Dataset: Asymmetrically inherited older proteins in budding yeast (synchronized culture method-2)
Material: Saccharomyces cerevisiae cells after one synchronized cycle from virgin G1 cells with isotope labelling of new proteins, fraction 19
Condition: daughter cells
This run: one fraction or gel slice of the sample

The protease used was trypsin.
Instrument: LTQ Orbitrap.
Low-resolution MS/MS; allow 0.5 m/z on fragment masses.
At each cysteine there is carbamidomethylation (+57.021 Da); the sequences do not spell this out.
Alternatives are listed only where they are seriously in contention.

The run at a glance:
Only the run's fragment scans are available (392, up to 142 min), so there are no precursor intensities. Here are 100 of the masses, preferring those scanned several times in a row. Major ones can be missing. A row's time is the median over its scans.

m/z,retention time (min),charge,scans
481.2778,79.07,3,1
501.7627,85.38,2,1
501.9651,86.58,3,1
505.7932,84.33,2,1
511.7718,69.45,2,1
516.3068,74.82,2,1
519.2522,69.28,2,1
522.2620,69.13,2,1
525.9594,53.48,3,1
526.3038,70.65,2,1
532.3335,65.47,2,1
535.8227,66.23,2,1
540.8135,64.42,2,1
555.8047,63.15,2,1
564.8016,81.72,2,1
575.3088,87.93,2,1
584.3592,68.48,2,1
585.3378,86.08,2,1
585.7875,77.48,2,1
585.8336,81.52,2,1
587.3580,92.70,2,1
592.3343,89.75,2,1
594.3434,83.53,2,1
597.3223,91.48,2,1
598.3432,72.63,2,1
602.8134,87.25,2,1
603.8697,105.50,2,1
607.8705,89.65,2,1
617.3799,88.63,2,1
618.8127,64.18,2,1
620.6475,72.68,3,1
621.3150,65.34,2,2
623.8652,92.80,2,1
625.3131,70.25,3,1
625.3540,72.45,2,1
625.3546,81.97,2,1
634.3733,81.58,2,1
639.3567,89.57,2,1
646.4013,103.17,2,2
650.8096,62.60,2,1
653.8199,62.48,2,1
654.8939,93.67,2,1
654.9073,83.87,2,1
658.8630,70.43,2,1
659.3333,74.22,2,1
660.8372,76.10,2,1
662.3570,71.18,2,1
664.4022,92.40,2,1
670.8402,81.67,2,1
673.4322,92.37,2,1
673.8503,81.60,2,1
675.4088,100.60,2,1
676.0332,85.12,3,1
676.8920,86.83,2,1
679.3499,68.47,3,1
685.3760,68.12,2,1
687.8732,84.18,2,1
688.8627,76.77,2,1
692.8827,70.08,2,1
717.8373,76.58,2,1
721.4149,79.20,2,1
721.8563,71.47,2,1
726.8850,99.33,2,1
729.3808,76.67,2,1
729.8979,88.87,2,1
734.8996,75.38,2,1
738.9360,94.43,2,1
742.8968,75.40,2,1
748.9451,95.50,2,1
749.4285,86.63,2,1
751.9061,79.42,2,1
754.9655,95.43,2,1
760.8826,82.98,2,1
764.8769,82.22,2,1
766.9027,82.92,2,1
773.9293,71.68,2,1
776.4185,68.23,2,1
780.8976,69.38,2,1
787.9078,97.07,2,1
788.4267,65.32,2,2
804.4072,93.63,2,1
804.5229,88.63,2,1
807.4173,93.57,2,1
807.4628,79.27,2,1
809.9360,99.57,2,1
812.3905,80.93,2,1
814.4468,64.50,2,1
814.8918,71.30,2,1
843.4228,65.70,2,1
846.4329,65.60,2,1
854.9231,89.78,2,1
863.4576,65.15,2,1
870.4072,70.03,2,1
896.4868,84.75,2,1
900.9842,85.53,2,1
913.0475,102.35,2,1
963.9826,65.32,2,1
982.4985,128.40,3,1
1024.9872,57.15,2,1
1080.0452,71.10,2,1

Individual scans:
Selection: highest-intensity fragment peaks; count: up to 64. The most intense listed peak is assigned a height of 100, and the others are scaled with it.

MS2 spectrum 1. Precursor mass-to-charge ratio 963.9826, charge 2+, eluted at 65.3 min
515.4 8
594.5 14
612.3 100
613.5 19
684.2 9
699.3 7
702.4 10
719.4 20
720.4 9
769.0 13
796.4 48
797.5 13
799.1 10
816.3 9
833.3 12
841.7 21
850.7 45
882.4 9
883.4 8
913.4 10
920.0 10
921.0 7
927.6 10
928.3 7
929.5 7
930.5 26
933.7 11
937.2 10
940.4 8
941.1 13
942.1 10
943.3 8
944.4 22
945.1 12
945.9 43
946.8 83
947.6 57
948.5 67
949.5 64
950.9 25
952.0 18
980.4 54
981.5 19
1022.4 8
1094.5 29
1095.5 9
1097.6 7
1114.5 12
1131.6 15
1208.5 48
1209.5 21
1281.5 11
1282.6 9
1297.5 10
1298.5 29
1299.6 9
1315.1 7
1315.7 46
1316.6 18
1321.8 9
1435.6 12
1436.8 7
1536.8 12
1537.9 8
Proposed peptide: NIYTNINNPSPSPPPSSK
Match confidence: 0.99
Ion assignments: y5 = 515.4; y6 = 612.3; y6 M+1 = 613.5; y7 = 699.3; b6-NH3 = 702.4; b6 = 719.4; b6 M+1 = 720.4; y15 2+ = 769.0; y8 = 796.4; y8 M+1 = 797.5; b7-NH3 = 816.3; b7 = 833.3; y16 2+ = 850.7; b8-H2O = 929.5; b8-NH3 = 930.5; y10 = 980.4; y10 M+1 = 981.5; y11 = 1094.5; y11 M+1 = 1095.5; b10-NH3 = 1114.5; b10 = 1131.6; y12 = 1208.5; y12 M+1 = 1209.5; b12-NH3 = 1298.5; b12-NH3 M+1 = 1299.6; b12 = 1315.7; b12 M+1 = 1316.6; y13 = 1321.8; y14 = 1435.6; y14 M+1 = 1436.8; y15 = 1536.8; y15 M+1 = 1537.9

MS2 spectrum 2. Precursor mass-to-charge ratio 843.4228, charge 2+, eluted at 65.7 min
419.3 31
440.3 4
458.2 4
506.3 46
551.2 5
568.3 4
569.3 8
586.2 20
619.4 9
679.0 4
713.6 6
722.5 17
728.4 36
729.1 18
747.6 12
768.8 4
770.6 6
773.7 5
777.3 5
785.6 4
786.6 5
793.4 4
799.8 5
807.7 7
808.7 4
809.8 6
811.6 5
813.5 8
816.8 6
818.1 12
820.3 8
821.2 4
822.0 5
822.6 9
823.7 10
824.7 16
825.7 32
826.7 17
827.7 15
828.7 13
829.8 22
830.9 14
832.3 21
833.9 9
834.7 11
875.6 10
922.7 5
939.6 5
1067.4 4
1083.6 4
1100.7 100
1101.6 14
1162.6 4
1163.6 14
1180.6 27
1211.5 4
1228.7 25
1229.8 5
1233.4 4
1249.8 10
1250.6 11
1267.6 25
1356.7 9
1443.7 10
Proposed peptide: NQSQQPQQQLSPFR
Match confidence: 0.99
Ion assignments: y3 = 419.3; b4-H2O = 440.3; b4 = 458.2; y4 = 506.3; b5-H2O = 568.3; b5-NH3 = 569.3; b5 = 586.2; y5 = 619.4; y11 2+ = 679.0; y12 2+ = 722.5; y6 = 747.6; y13 2+ = 786.6; b7-H2O = 793.4; parent-H2O 2+ = 834.7; y7 = 875.6; b8 = 939.6; b9 = 1067.4; y9-NH3 = 1083.6; y9 = 1100.7; y9 M+1 = 1101.6; b10-H2O = 1162.6; b10-NH3 = 1163.6; b10 = 1180.6; y10-NH3 = 1211.5; y10 = 1228.7; y10 M+1 = 1229.8; b11-NH3 = 1250.6; b11 = 1267.6; y11 = 1356.7; y12 = 1443.7

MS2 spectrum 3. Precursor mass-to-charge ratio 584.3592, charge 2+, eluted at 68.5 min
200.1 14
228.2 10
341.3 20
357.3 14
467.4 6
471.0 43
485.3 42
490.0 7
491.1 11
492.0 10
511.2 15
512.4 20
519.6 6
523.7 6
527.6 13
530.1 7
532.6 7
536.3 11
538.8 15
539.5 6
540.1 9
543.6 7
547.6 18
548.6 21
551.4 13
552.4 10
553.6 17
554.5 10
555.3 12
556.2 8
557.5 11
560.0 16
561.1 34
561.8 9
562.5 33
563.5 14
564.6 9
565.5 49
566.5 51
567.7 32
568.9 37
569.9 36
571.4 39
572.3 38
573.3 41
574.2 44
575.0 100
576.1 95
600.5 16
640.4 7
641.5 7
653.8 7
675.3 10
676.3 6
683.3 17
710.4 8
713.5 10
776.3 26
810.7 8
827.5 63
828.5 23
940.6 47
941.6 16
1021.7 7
Proposed peptide: NLINIDKPIK
Match confidence: 0.99
Ion assignments: a2 = 200.1; b2 = 228.2; b3 = 341.3; y3 = 357.3; y4-H2O = 467.4; y8 2+ = 471.0; y4 = 485.3; y9 2+ = 527.6; b5-NH3 = 551.4; y5 = 600.5; b6 = 683.3; y6 = 713.5; y7 = 827.5; y7 M+1 = 828.5; y8 = 940.6; y8 M+1 = 941.6; b9 = 1021.7

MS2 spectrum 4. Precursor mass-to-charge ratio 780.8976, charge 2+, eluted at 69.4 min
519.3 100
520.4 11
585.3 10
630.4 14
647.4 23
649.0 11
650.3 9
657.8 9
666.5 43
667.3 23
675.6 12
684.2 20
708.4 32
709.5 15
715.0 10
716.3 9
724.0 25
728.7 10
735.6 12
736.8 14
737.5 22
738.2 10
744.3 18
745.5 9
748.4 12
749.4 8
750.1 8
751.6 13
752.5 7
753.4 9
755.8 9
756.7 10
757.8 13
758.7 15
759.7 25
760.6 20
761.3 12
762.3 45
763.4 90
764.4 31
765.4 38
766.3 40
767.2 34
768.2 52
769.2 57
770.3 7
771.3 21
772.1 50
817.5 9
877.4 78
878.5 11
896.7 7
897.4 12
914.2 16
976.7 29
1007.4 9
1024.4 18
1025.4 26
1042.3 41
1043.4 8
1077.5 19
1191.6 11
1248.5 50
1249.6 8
Proposed peptide: NPTGNTVVMQPQFK
Match confidence: 0.99
Ion assignments: y4 = 519.3; y4 M+1 = 520.4; b6 = 585.3; y5 = 647.4; y12 2+ = 675.6; b7 = 684.2; y13 2+ = 724.0; b8-H2O = 765.4; parent-H2O 2+ = 772.1; y7 = 877.4; y7 M+1 = 878.5; b9-NH3 = 897.4; b9 = 914.2; y8 = 976.7; b10-H2O = 1024.4; b10-NH3 = 1025.4; b10 = 1042.3; b10 M+1 = 1043.4; y9 = 1077.5; y10 = 1191.6; y11 = 1248.5

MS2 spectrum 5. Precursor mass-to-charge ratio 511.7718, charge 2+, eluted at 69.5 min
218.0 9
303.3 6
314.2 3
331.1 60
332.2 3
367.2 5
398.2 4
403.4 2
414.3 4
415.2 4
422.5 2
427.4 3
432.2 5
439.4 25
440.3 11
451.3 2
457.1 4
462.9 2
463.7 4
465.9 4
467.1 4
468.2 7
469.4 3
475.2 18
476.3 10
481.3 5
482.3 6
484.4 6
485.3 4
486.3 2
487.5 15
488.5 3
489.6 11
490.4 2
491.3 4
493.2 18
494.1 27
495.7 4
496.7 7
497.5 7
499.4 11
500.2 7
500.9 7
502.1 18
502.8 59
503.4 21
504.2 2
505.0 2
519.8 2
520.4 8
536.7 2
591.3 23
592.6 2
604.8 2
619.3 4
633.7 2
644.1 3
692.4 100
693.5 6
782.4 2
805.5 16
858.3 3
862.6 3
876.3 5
Proposed peptide: CGITAPYLK
Match confidence: 0.99
Ion assignments: b2 = 218.0; b3 = 331.1; b4 = 432.2; parent-H2O 2+ = 502.8; y4 = 520.4; y5 = 591.3; y6 = 692.4; y6 M+1 = 693.5; y7 = 805.5; b8-H2O = 858.3; y8 = 862.6; b8 = 876.3

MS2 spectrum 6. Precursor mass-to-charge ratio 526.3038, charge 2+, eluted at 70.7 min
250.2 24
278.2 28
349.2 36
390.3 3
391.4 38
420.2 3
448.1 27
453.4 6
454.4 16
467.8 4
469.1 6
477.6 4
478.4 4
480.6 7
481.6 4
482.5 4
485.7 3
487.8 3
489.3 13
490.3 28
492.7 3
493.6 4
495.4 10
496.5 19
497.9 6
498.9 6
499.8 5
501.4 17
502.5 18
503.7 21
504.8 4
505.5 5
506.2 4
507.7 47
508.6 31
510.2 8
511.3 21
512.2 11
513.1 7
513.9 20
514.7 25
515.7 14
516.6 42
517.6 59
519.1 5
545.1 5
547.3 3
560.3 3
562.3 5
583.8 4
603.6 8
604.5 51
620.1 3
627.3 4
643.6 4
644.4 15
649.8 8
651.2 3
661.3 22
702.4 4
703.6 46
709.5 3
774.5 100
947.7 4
Proposed peptide: NYAVNVPLR[+6.0201]
Match confidence: 0.99
Ion assignments: a2 = 250.2; b2 = 278.2; b3 = 349.2; y3 = 391.4; b4 = 448.1; y4 = 490.3; parent-H2O 2+ = 517.6; b5 = 562.3; y5 = 604.5; b6-NH3 = 644.4; b6 = 661.3; y6 = 703.6; y7 = 774.5

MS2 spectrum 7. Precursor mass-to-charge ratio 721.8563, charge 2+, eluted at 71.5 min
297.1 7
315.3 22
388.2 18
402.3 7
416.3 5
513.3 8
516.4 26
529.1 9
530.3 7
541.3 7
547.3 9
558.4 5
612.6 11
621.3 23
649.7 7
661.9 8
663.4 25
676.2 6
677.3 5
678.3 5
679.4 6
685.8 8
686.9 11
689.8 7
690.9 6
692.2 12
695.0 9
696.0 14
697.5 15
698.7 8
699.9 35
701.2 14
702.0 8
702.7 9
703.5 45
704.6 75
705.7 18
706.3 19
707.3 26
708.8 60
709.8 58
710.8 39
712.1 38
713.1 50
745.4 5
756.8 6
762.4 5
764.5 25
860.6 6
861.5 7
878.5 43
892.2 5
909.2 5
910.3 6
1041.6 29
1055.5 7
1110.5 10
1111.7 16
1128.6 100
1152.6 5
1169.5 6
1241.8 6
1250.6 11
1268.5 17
Proposed peptide: NSISYNTFQNVR
Match confidence: 0.99
Ion assignments: b3-H2O = 297.1; b3 = 315.3; y3 = 388.2; b4 = 402.3; y4 = 516.4; b5-H2O = 547.3; y10-H2O 2+ = 612.6; y10 2+ = 621.3; y5 = 663.4; b6 = 679.4; parent-H2O 2+ = 713.1; b7-H2O = 762.4; y6 = 764.5; y7-H2O = 860.6; y7-NH3 = 861.5; y7 = 878.5; y8 = 1041.6; b9 = 1055.5; y9-H2O = 1110.5; y9-NH3 = 1111.7; y9 = 1128.6; b10-NH3 = 1152.6; b10 = 1169.5; y10 = 1241.8; b11-H2O = 1250.6; b11 = 1268.5

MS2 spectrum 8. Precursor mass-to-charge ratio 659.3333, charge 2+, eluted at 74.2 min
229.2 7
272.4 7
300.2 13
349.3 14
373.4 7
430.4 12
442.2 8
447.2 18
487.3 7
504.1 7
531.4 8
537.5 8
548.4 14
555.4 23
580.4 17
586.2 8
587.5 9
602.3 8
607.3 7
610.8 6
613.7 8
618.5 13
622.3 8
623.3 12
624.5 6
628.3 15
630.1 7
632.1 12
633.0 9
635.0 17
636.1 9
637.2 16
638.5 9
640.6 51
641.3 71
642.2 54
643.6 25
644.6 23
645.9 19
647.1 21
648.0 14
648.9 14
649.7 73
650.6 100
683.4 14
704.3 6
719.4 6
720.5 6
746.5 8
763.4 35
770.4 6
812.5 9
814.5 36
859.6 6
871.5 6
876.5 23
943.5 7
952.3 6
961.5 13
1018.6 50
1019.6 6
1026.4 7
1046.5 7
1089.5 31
Proposed peptide: NNAGFMQSLTTK[+6.0201]
Match confidence: 0.95
Ion assignments: b2 = 229.2; b3 = 300.2; b5-NH3 = 487.3; b5 = 504.1; y5-H2O = 537.5; y5 = 555.4; y11 2+ = 602.3; a6 = 607.3; parent-H2O 2+ = 650.6; y6 = 683.4; b7 = 763.4; y7 = 814.5; y8-H2O = 943.5; y8 = 961.5; y9 = 1018.6; y9 M+1 = 1019.6; b10-H2O = 1046.5; y10 = 1089.5

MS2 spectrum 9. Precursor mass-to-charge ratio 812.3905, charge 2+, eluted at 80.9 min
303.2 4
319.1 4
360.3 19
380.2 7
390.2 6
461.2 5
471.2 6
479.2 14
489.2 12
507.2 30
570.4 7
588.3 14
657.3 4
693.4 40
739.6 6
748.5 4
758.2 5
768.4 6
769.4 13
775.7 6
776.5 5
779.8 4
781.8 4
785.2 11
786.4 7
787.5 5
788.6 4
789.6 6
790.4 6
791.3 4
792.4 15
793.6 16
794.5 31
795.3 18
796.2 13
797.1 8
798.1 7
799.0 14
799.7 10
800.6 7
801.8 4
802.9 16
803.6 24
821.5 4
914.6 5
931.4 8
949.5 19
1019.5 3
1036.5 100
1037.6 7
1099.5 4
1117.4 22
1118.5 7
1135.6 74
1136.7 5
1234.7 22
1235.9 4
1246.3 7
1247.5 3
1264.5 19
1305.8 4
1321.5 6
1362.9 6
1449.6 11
Proposed peptide: CTGAVVSQQWFGGAR
Match confidence: 0.99
Ion assignments: y3 = 303.2; b3 = 319.1; y4 = 360.3; b4 = 390.2; a5 = 461.2; b5-H2O = 471.2; b5 = 489.2; y5 = 507.2; b6-H2O = 570.4; b6 = 588.3; b7-H2O = 657.3; y6 = 693.4; parent-H2O 2+ = 803.6; y7 = 821.5; b9 = 931.4; y8 = 949.5; y9-NH3 = 1019.5; y9 = 1036.5; y9 M+1 = 1037.6; b10-H2O = 1099.5; b10 = 1117.4; y10 = 1135.6; y10 M+1 = 1136.7; y11 = 1234.7; y11 M+1 = 1235.9; b11 = 1264.5; y12 = 1305.8; b12 = 1321.5; b14 = 1449.6

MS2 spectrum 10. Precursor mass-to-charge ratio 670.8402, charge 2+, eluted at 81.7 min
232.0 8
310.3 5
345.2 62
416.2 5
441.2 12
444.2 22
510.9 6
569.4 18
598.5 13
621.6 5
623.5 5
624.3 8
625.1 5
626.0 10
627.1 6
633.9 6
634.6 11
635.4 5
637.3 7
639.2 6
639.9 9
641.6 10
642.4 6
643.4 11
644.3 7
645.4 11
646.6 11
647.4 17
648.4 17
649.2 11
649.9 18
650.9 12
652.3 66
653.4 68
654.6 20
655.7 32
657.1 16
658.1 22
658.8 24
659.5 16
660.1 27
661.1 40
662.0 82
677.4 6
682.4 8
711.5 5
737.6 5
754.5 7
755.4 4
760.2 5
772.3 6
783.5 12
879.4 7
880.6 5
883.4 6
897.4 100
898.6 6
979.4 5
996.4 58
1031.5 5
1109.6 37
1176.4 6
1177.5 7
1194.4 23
Proposed peptide: CALVNTIQMYK
Match confidence: 0.99
Ion assignments: b2 = 232.0; y2 = 310.3; b3 = 345.2; a4 = 416.2; y3 = 441.2; b4 = 444.2; y4 = 569.4; b6 = 659.5; parent-H2O 2+ = 662.0; y5 = 682.4; b7-H2O = 754.5; b7 = 772.3; y6 = 783.5; y7-H2O = 879.4; y7-H2O M+1 = 880.6; b8-NH3 = 883.4; y7 = 897.4; y7 M+1 = 898.6; y8-NH3 = 979.4; y8 = 996.4; b9 = 1031.5; y9 = 1109.6; b10-NH3 = 1177.5; b10 = 1194.4

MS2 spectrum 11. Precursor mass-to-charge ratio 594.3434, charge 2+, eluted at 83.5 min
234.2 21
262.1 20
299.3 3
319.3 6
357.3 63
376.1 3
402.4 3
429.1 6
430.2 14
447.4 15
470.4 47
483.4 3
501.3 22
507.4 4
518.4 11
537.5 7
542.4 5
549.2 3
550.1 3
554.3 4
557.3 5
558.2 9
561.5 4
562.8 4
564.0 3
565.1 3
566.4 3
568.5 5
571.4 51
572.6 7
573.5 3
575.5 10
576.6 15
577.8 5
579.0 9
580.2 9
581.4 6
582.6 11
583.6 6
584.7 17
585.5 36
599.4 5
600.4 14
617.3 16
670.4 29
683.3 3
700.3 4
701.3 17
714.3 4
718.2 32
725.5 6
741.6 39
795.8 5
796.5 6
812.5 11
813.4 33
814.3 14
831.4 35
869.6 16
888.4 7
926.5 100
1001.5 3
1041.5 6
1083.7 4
Proposed peptide: NFGGAAVTIPLK
Match confidence: 0.99
Ion assignments: a2 = 234.2; b2 = 262.1; y3 = 357.3; b4 = 376.1; b5-H2O = 429.1; b5-NH3 = 430.2; b5 = 447.4; y4 = 470.4; b6-NH3 = 501.3; b6 = 518.4; y11 2+ = 537.5; y5 = 571.4; y5 M+1 = 572.6; parent-H2O 2+ = 585.5; b7-H2O = 599.4; b7-NH3 = 600.4; b7 = 617.3; y6 = 670.4; b8-H2O = 700.3; b8-NH3 = 701.3; b8 = 718.2; y7 = 741.6; y8 = 812.5; b9-H2O = 813.4; b9-H2O M+1 = 814.3; b9 = 831.4; y9 = 869.6; y10 = 926.5; b11 = 1041.5

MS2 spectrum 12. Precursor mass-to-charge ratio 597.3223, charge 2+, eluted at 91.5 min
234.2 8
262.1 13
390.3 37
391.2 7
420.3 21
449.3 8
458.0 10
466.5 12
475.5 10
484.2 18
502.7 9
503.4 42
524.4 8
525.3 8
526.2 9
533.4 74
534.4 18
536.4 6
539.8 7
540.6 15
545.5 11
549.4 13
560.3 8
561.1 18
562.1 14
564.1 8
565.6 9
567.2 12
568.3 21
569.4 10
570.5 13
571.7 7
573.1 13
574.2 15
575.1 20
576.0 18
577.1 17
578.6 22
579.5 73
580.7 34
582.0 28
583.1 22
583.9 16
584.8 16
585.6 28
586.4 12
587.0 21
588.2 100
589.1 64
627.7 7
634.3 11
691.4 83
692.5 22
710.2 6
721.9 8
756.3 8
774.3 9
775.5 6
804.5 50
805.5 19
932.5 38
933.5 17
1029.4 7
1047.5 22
Proposed peptide: NFQIGTICIK
Match confidence: 0.99
Ion assignments: a2 = 234.2; b2 = 262.1; b3 = 390.3; b3 M+1 = 391.2; y3 = 420.3; b4 = 503.4; y4 = 533.4; y4 M+1 = 534.4; y9 2+ = 540.6; b5 = 560.3; parent-H2O 2+ = 588.2; y5 = 634.3; y6 = 691.4; y6 M+1 = 692.5; b7-H2O = 756.3; b7 = 774.3; y7 = 804.5; y7 M+1 = 805.5; y8 = 932.5; y8 M+1 = 933.5; b9-H2O = 1029.4; b9 = 1047.5

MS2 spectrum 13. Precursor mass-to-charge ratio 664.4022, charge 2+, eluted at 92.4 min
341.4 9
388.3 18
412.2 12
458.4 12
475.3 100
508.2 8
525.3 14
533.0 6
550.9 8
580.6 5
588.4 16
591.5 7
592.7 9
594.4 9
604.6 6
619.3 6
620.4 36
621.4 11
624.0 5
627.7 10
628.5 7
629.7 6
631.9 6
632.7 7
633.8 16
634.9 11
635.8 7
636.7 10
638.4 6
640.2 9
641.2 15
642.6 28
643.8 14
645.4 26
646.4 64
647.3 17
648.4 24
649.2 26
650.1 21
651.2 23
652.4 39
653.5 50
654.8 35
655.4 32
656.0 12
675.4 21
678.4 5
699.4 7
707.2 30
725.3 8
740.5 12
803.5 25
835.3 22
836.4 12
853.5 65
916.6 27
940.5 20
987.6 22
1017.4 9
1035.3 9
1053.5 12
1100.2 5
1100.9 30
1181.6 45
Proposed peptide: NILALQSISLQK
Match confidence: 0.99
Ion assignments: b3 = 341.4; y3 = 388.3; b4 = 412.2; y4 = 475.3; b5 = 525.3; y10 2+ = 550.9; y5 = 588.4; b6 = 653.5; parent-H2O 2+ = 655.4; y6 = 675.4; b7 = 740.5; y7 = 803.5; b8 = 853.5; y8 = 916.6; b9 = 940.5; y9 = 987.6; y10 = 1100.9; b11 = 1181.6

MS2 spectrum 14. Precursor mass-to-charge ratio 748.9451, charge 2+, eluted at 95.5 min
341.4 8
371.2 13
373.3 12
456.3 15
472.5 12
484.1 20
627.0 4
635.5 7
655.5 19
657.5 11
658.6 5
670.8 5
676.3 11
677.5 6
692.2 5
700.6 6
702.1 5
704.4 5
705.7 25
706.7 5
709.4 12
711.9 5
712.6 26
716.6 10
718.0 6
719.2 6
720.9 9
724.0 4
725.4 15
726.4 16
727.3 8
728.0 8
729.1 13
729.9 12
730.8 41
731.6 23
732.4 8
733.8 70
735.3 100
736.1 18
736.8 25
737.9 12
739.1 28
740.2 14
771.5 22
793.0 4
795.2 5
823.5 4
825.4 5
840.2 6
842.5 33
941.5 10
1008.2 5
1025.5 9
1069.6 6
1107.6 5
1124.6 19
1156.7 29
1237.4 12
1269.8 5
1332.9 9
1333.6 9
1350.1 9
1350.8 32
Proposed peptide: NLISQVANGQVLIK
Match confidence: 0.99
Ion assignments: y3 = 373.3; y12 2+ = 635.5; y6 = 657.5; y6 M+1 = 658.6; b7-NH3 = 709.4; b7 = 726.4; b7 M+1 = 727.3; y7 = 771.5; b8-NH3 = 823.5; y8 = 842.5; y9 = 941.5; b10 = 1025.5; y10 = 1069.6; b11-NH3 = 1107.6; b11 = 1124.6; y11 = 1156.7; y12 = 1269.8; b13 = 1350.8

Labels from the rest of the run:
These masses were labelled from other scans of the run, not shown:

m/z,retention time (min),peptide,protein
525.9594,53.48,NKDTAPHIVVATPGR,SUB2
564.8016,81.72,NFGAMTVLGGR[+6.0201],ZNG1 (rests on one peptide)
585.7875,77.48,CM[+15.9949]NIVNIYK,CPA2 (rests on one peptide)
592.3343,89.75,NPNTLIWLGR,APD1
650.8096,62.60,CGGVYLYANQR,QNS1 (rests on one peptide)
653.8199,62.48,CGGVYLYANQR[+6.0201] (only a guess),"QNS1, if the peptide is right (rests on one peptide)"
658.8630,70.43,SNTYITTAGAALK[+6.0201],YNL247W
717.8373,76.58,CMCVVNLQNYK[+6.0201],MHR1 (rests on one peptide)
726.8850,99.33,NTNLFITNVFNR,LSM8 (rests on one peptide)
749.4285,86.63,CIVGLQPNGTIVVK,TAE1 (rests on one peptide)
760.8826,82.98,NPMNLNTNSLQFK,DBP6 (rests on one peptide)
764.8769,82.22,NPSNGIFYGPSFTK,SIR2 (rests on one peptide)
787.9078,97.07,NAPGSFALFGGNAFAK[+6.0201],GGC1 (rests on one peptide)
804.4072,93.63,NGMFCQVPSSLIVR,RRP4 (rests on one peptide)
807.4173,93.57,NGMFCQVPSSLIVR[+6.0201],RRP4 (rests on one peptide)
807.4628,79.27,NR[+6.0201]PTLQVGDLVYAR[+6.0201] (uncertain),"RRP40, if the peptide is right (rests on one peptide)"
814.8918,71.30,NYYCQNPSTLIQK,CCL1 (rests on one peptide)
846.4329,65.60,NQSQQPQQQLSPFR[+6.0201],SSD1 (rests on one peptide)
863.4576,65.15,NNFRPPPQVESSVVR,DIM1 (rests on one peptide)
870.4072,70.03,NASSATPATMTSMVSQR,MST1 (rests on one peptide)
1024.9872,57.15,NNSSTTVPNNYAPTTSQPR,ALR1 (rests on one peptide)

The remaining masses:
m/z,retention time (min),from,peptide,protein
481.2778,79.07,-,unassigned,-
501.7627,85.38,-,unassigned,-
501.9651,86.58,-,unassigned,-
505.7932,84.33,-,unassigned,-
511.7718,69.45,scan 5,CGITAPYLK,APD1
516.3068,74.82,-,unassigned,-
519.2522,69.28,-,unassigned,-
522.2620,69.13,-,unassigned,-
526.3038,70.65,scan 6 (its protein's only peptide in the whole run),NYAVNVPLR[+6.0201],RPD3 (rests on one peptide)
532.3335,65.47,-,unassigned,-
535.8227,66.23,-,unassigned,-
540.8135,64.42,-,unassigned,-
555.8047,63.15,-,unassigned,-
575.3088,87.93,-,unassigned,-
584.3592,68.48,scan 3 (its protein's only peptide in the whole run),NLINIDKPIK,PDR16 (rests on one peptide)
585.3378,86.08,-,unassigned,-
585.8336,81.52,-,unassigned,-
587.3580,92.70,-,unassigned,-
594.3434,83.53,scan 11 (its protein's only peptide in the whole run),NFGGAAVTIPLK,ARO1 (rests on one peptide)
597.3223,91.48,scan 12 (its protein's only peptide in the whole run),NFQIGTICIK,BUD2 (rests on one peptide)
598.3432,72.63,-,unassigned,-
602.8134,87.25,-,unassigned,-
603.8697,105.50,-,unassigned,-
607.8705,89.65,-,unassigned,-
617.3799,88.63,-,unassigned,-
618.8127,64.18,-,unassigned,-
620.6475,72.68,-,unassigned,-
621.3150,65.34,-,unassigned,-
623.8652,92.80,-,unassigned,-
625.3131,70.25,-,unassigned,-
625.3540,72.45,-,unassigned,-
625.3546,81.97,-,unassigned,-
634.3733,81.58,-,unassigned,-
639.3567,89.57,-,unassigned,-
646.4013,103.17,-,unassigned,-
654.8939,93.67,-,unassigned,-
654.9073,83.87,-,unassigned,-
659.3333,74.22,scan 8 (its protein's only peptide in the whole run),NNAGFMQSLTTK[+6.0201],VPS13 (rests on one peptide)
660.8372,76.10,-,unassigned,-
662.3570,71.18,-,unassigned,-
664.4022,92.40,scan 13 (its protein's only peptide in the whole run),NILALQSISLQK,VPS35 (rests on one peptide)
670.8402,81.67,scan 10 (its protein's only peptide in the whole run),CALVNTIQMYK,SPF1 (rests on one peptide)
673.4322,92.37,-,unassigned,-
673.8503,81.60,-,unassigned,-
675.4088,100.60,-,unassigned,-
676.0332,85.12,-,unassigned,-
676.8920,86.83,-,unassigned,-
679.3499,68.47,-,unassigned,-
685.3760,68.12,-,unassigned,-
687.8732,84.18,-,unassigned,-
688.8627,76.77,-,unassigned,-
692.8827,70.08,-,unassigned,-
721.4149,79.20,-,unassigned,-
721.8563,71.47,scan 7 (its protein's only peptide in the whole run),NSISYNTFQNVR,UBC6 (rests on one peptide)
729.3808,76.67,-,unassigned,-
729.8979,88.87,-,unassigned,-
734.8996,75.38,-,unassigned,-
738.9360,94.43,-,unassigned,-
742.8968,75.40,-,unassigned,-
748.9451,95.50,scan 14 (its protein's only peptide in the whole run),NLISQVANGQVLIK,OST1 (rests on one peptide)
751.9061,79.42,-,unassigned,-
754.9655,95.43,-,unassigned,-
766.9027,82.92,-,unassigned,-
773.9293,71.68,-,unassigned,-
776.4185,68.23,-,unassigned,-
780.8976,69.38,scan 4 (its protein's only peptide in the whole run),NPTGNTVVMQPQFK,RSM28 (rests on one peptide)
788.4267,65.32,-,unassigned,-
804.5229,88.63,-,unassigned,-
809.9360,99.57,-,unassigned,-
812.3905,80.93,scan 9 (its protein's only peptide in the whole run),CTGAVVSQQWFGGAR,PUT2 (rests on one peptide)
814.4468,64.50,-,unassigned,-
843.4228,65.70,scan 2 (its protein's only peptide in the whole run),NQSQQPQQQLSPFR,SSD1 (rests on one peptide)
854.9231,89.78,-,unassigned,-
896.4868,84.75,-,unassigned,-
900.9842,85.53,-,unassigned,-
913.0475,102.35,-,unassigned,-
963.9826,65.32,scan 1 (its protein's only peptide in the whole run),NIYTNINNPSPSPPPSSK,SOK1 (rests on one peptide)
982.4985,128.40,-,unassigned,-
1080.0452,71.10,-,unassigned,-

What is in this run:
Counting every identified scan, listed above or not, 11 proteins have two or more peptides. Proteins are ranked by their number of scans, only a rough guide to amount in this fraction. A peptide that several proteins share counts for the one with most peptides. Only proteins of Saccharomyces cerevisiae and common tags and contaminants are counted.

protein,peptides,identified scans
"Nucleoporin NUP2 (NUP2, P32499)",2,4
"Pyruvate decarboxylase isozyme 1 (PDC1, P06169)",3,3
"Keratin, type II cytoskeletal 1 (KRT1, P04264, Homo sapiens), a common contaminant",3,3
"Elongation factor 1-alpha (TEF1, P02994)",2,3
"Nucleoside diphosphate kinase (YNK1, P36010)",2,2
"ATP-dependent RNA helicase SUB2 (SUB2, Q07478)",2,2
"Glyceraldehyde-3-phosphate dehydrogenase 1 (TDH1, P00360) (or a close relative)",2,2
"Cysteine--tRNA ligase (YNL247W, P53852)",2,2
"D-arabinono-1,4-lactone oxidase (ALO1, P54783)",2,2
"Mitochondrial oxaloacetate transport protein (OAC1, P32332)",2,2
"Actin patches distal protein 1 (APD1, P38281)",2,2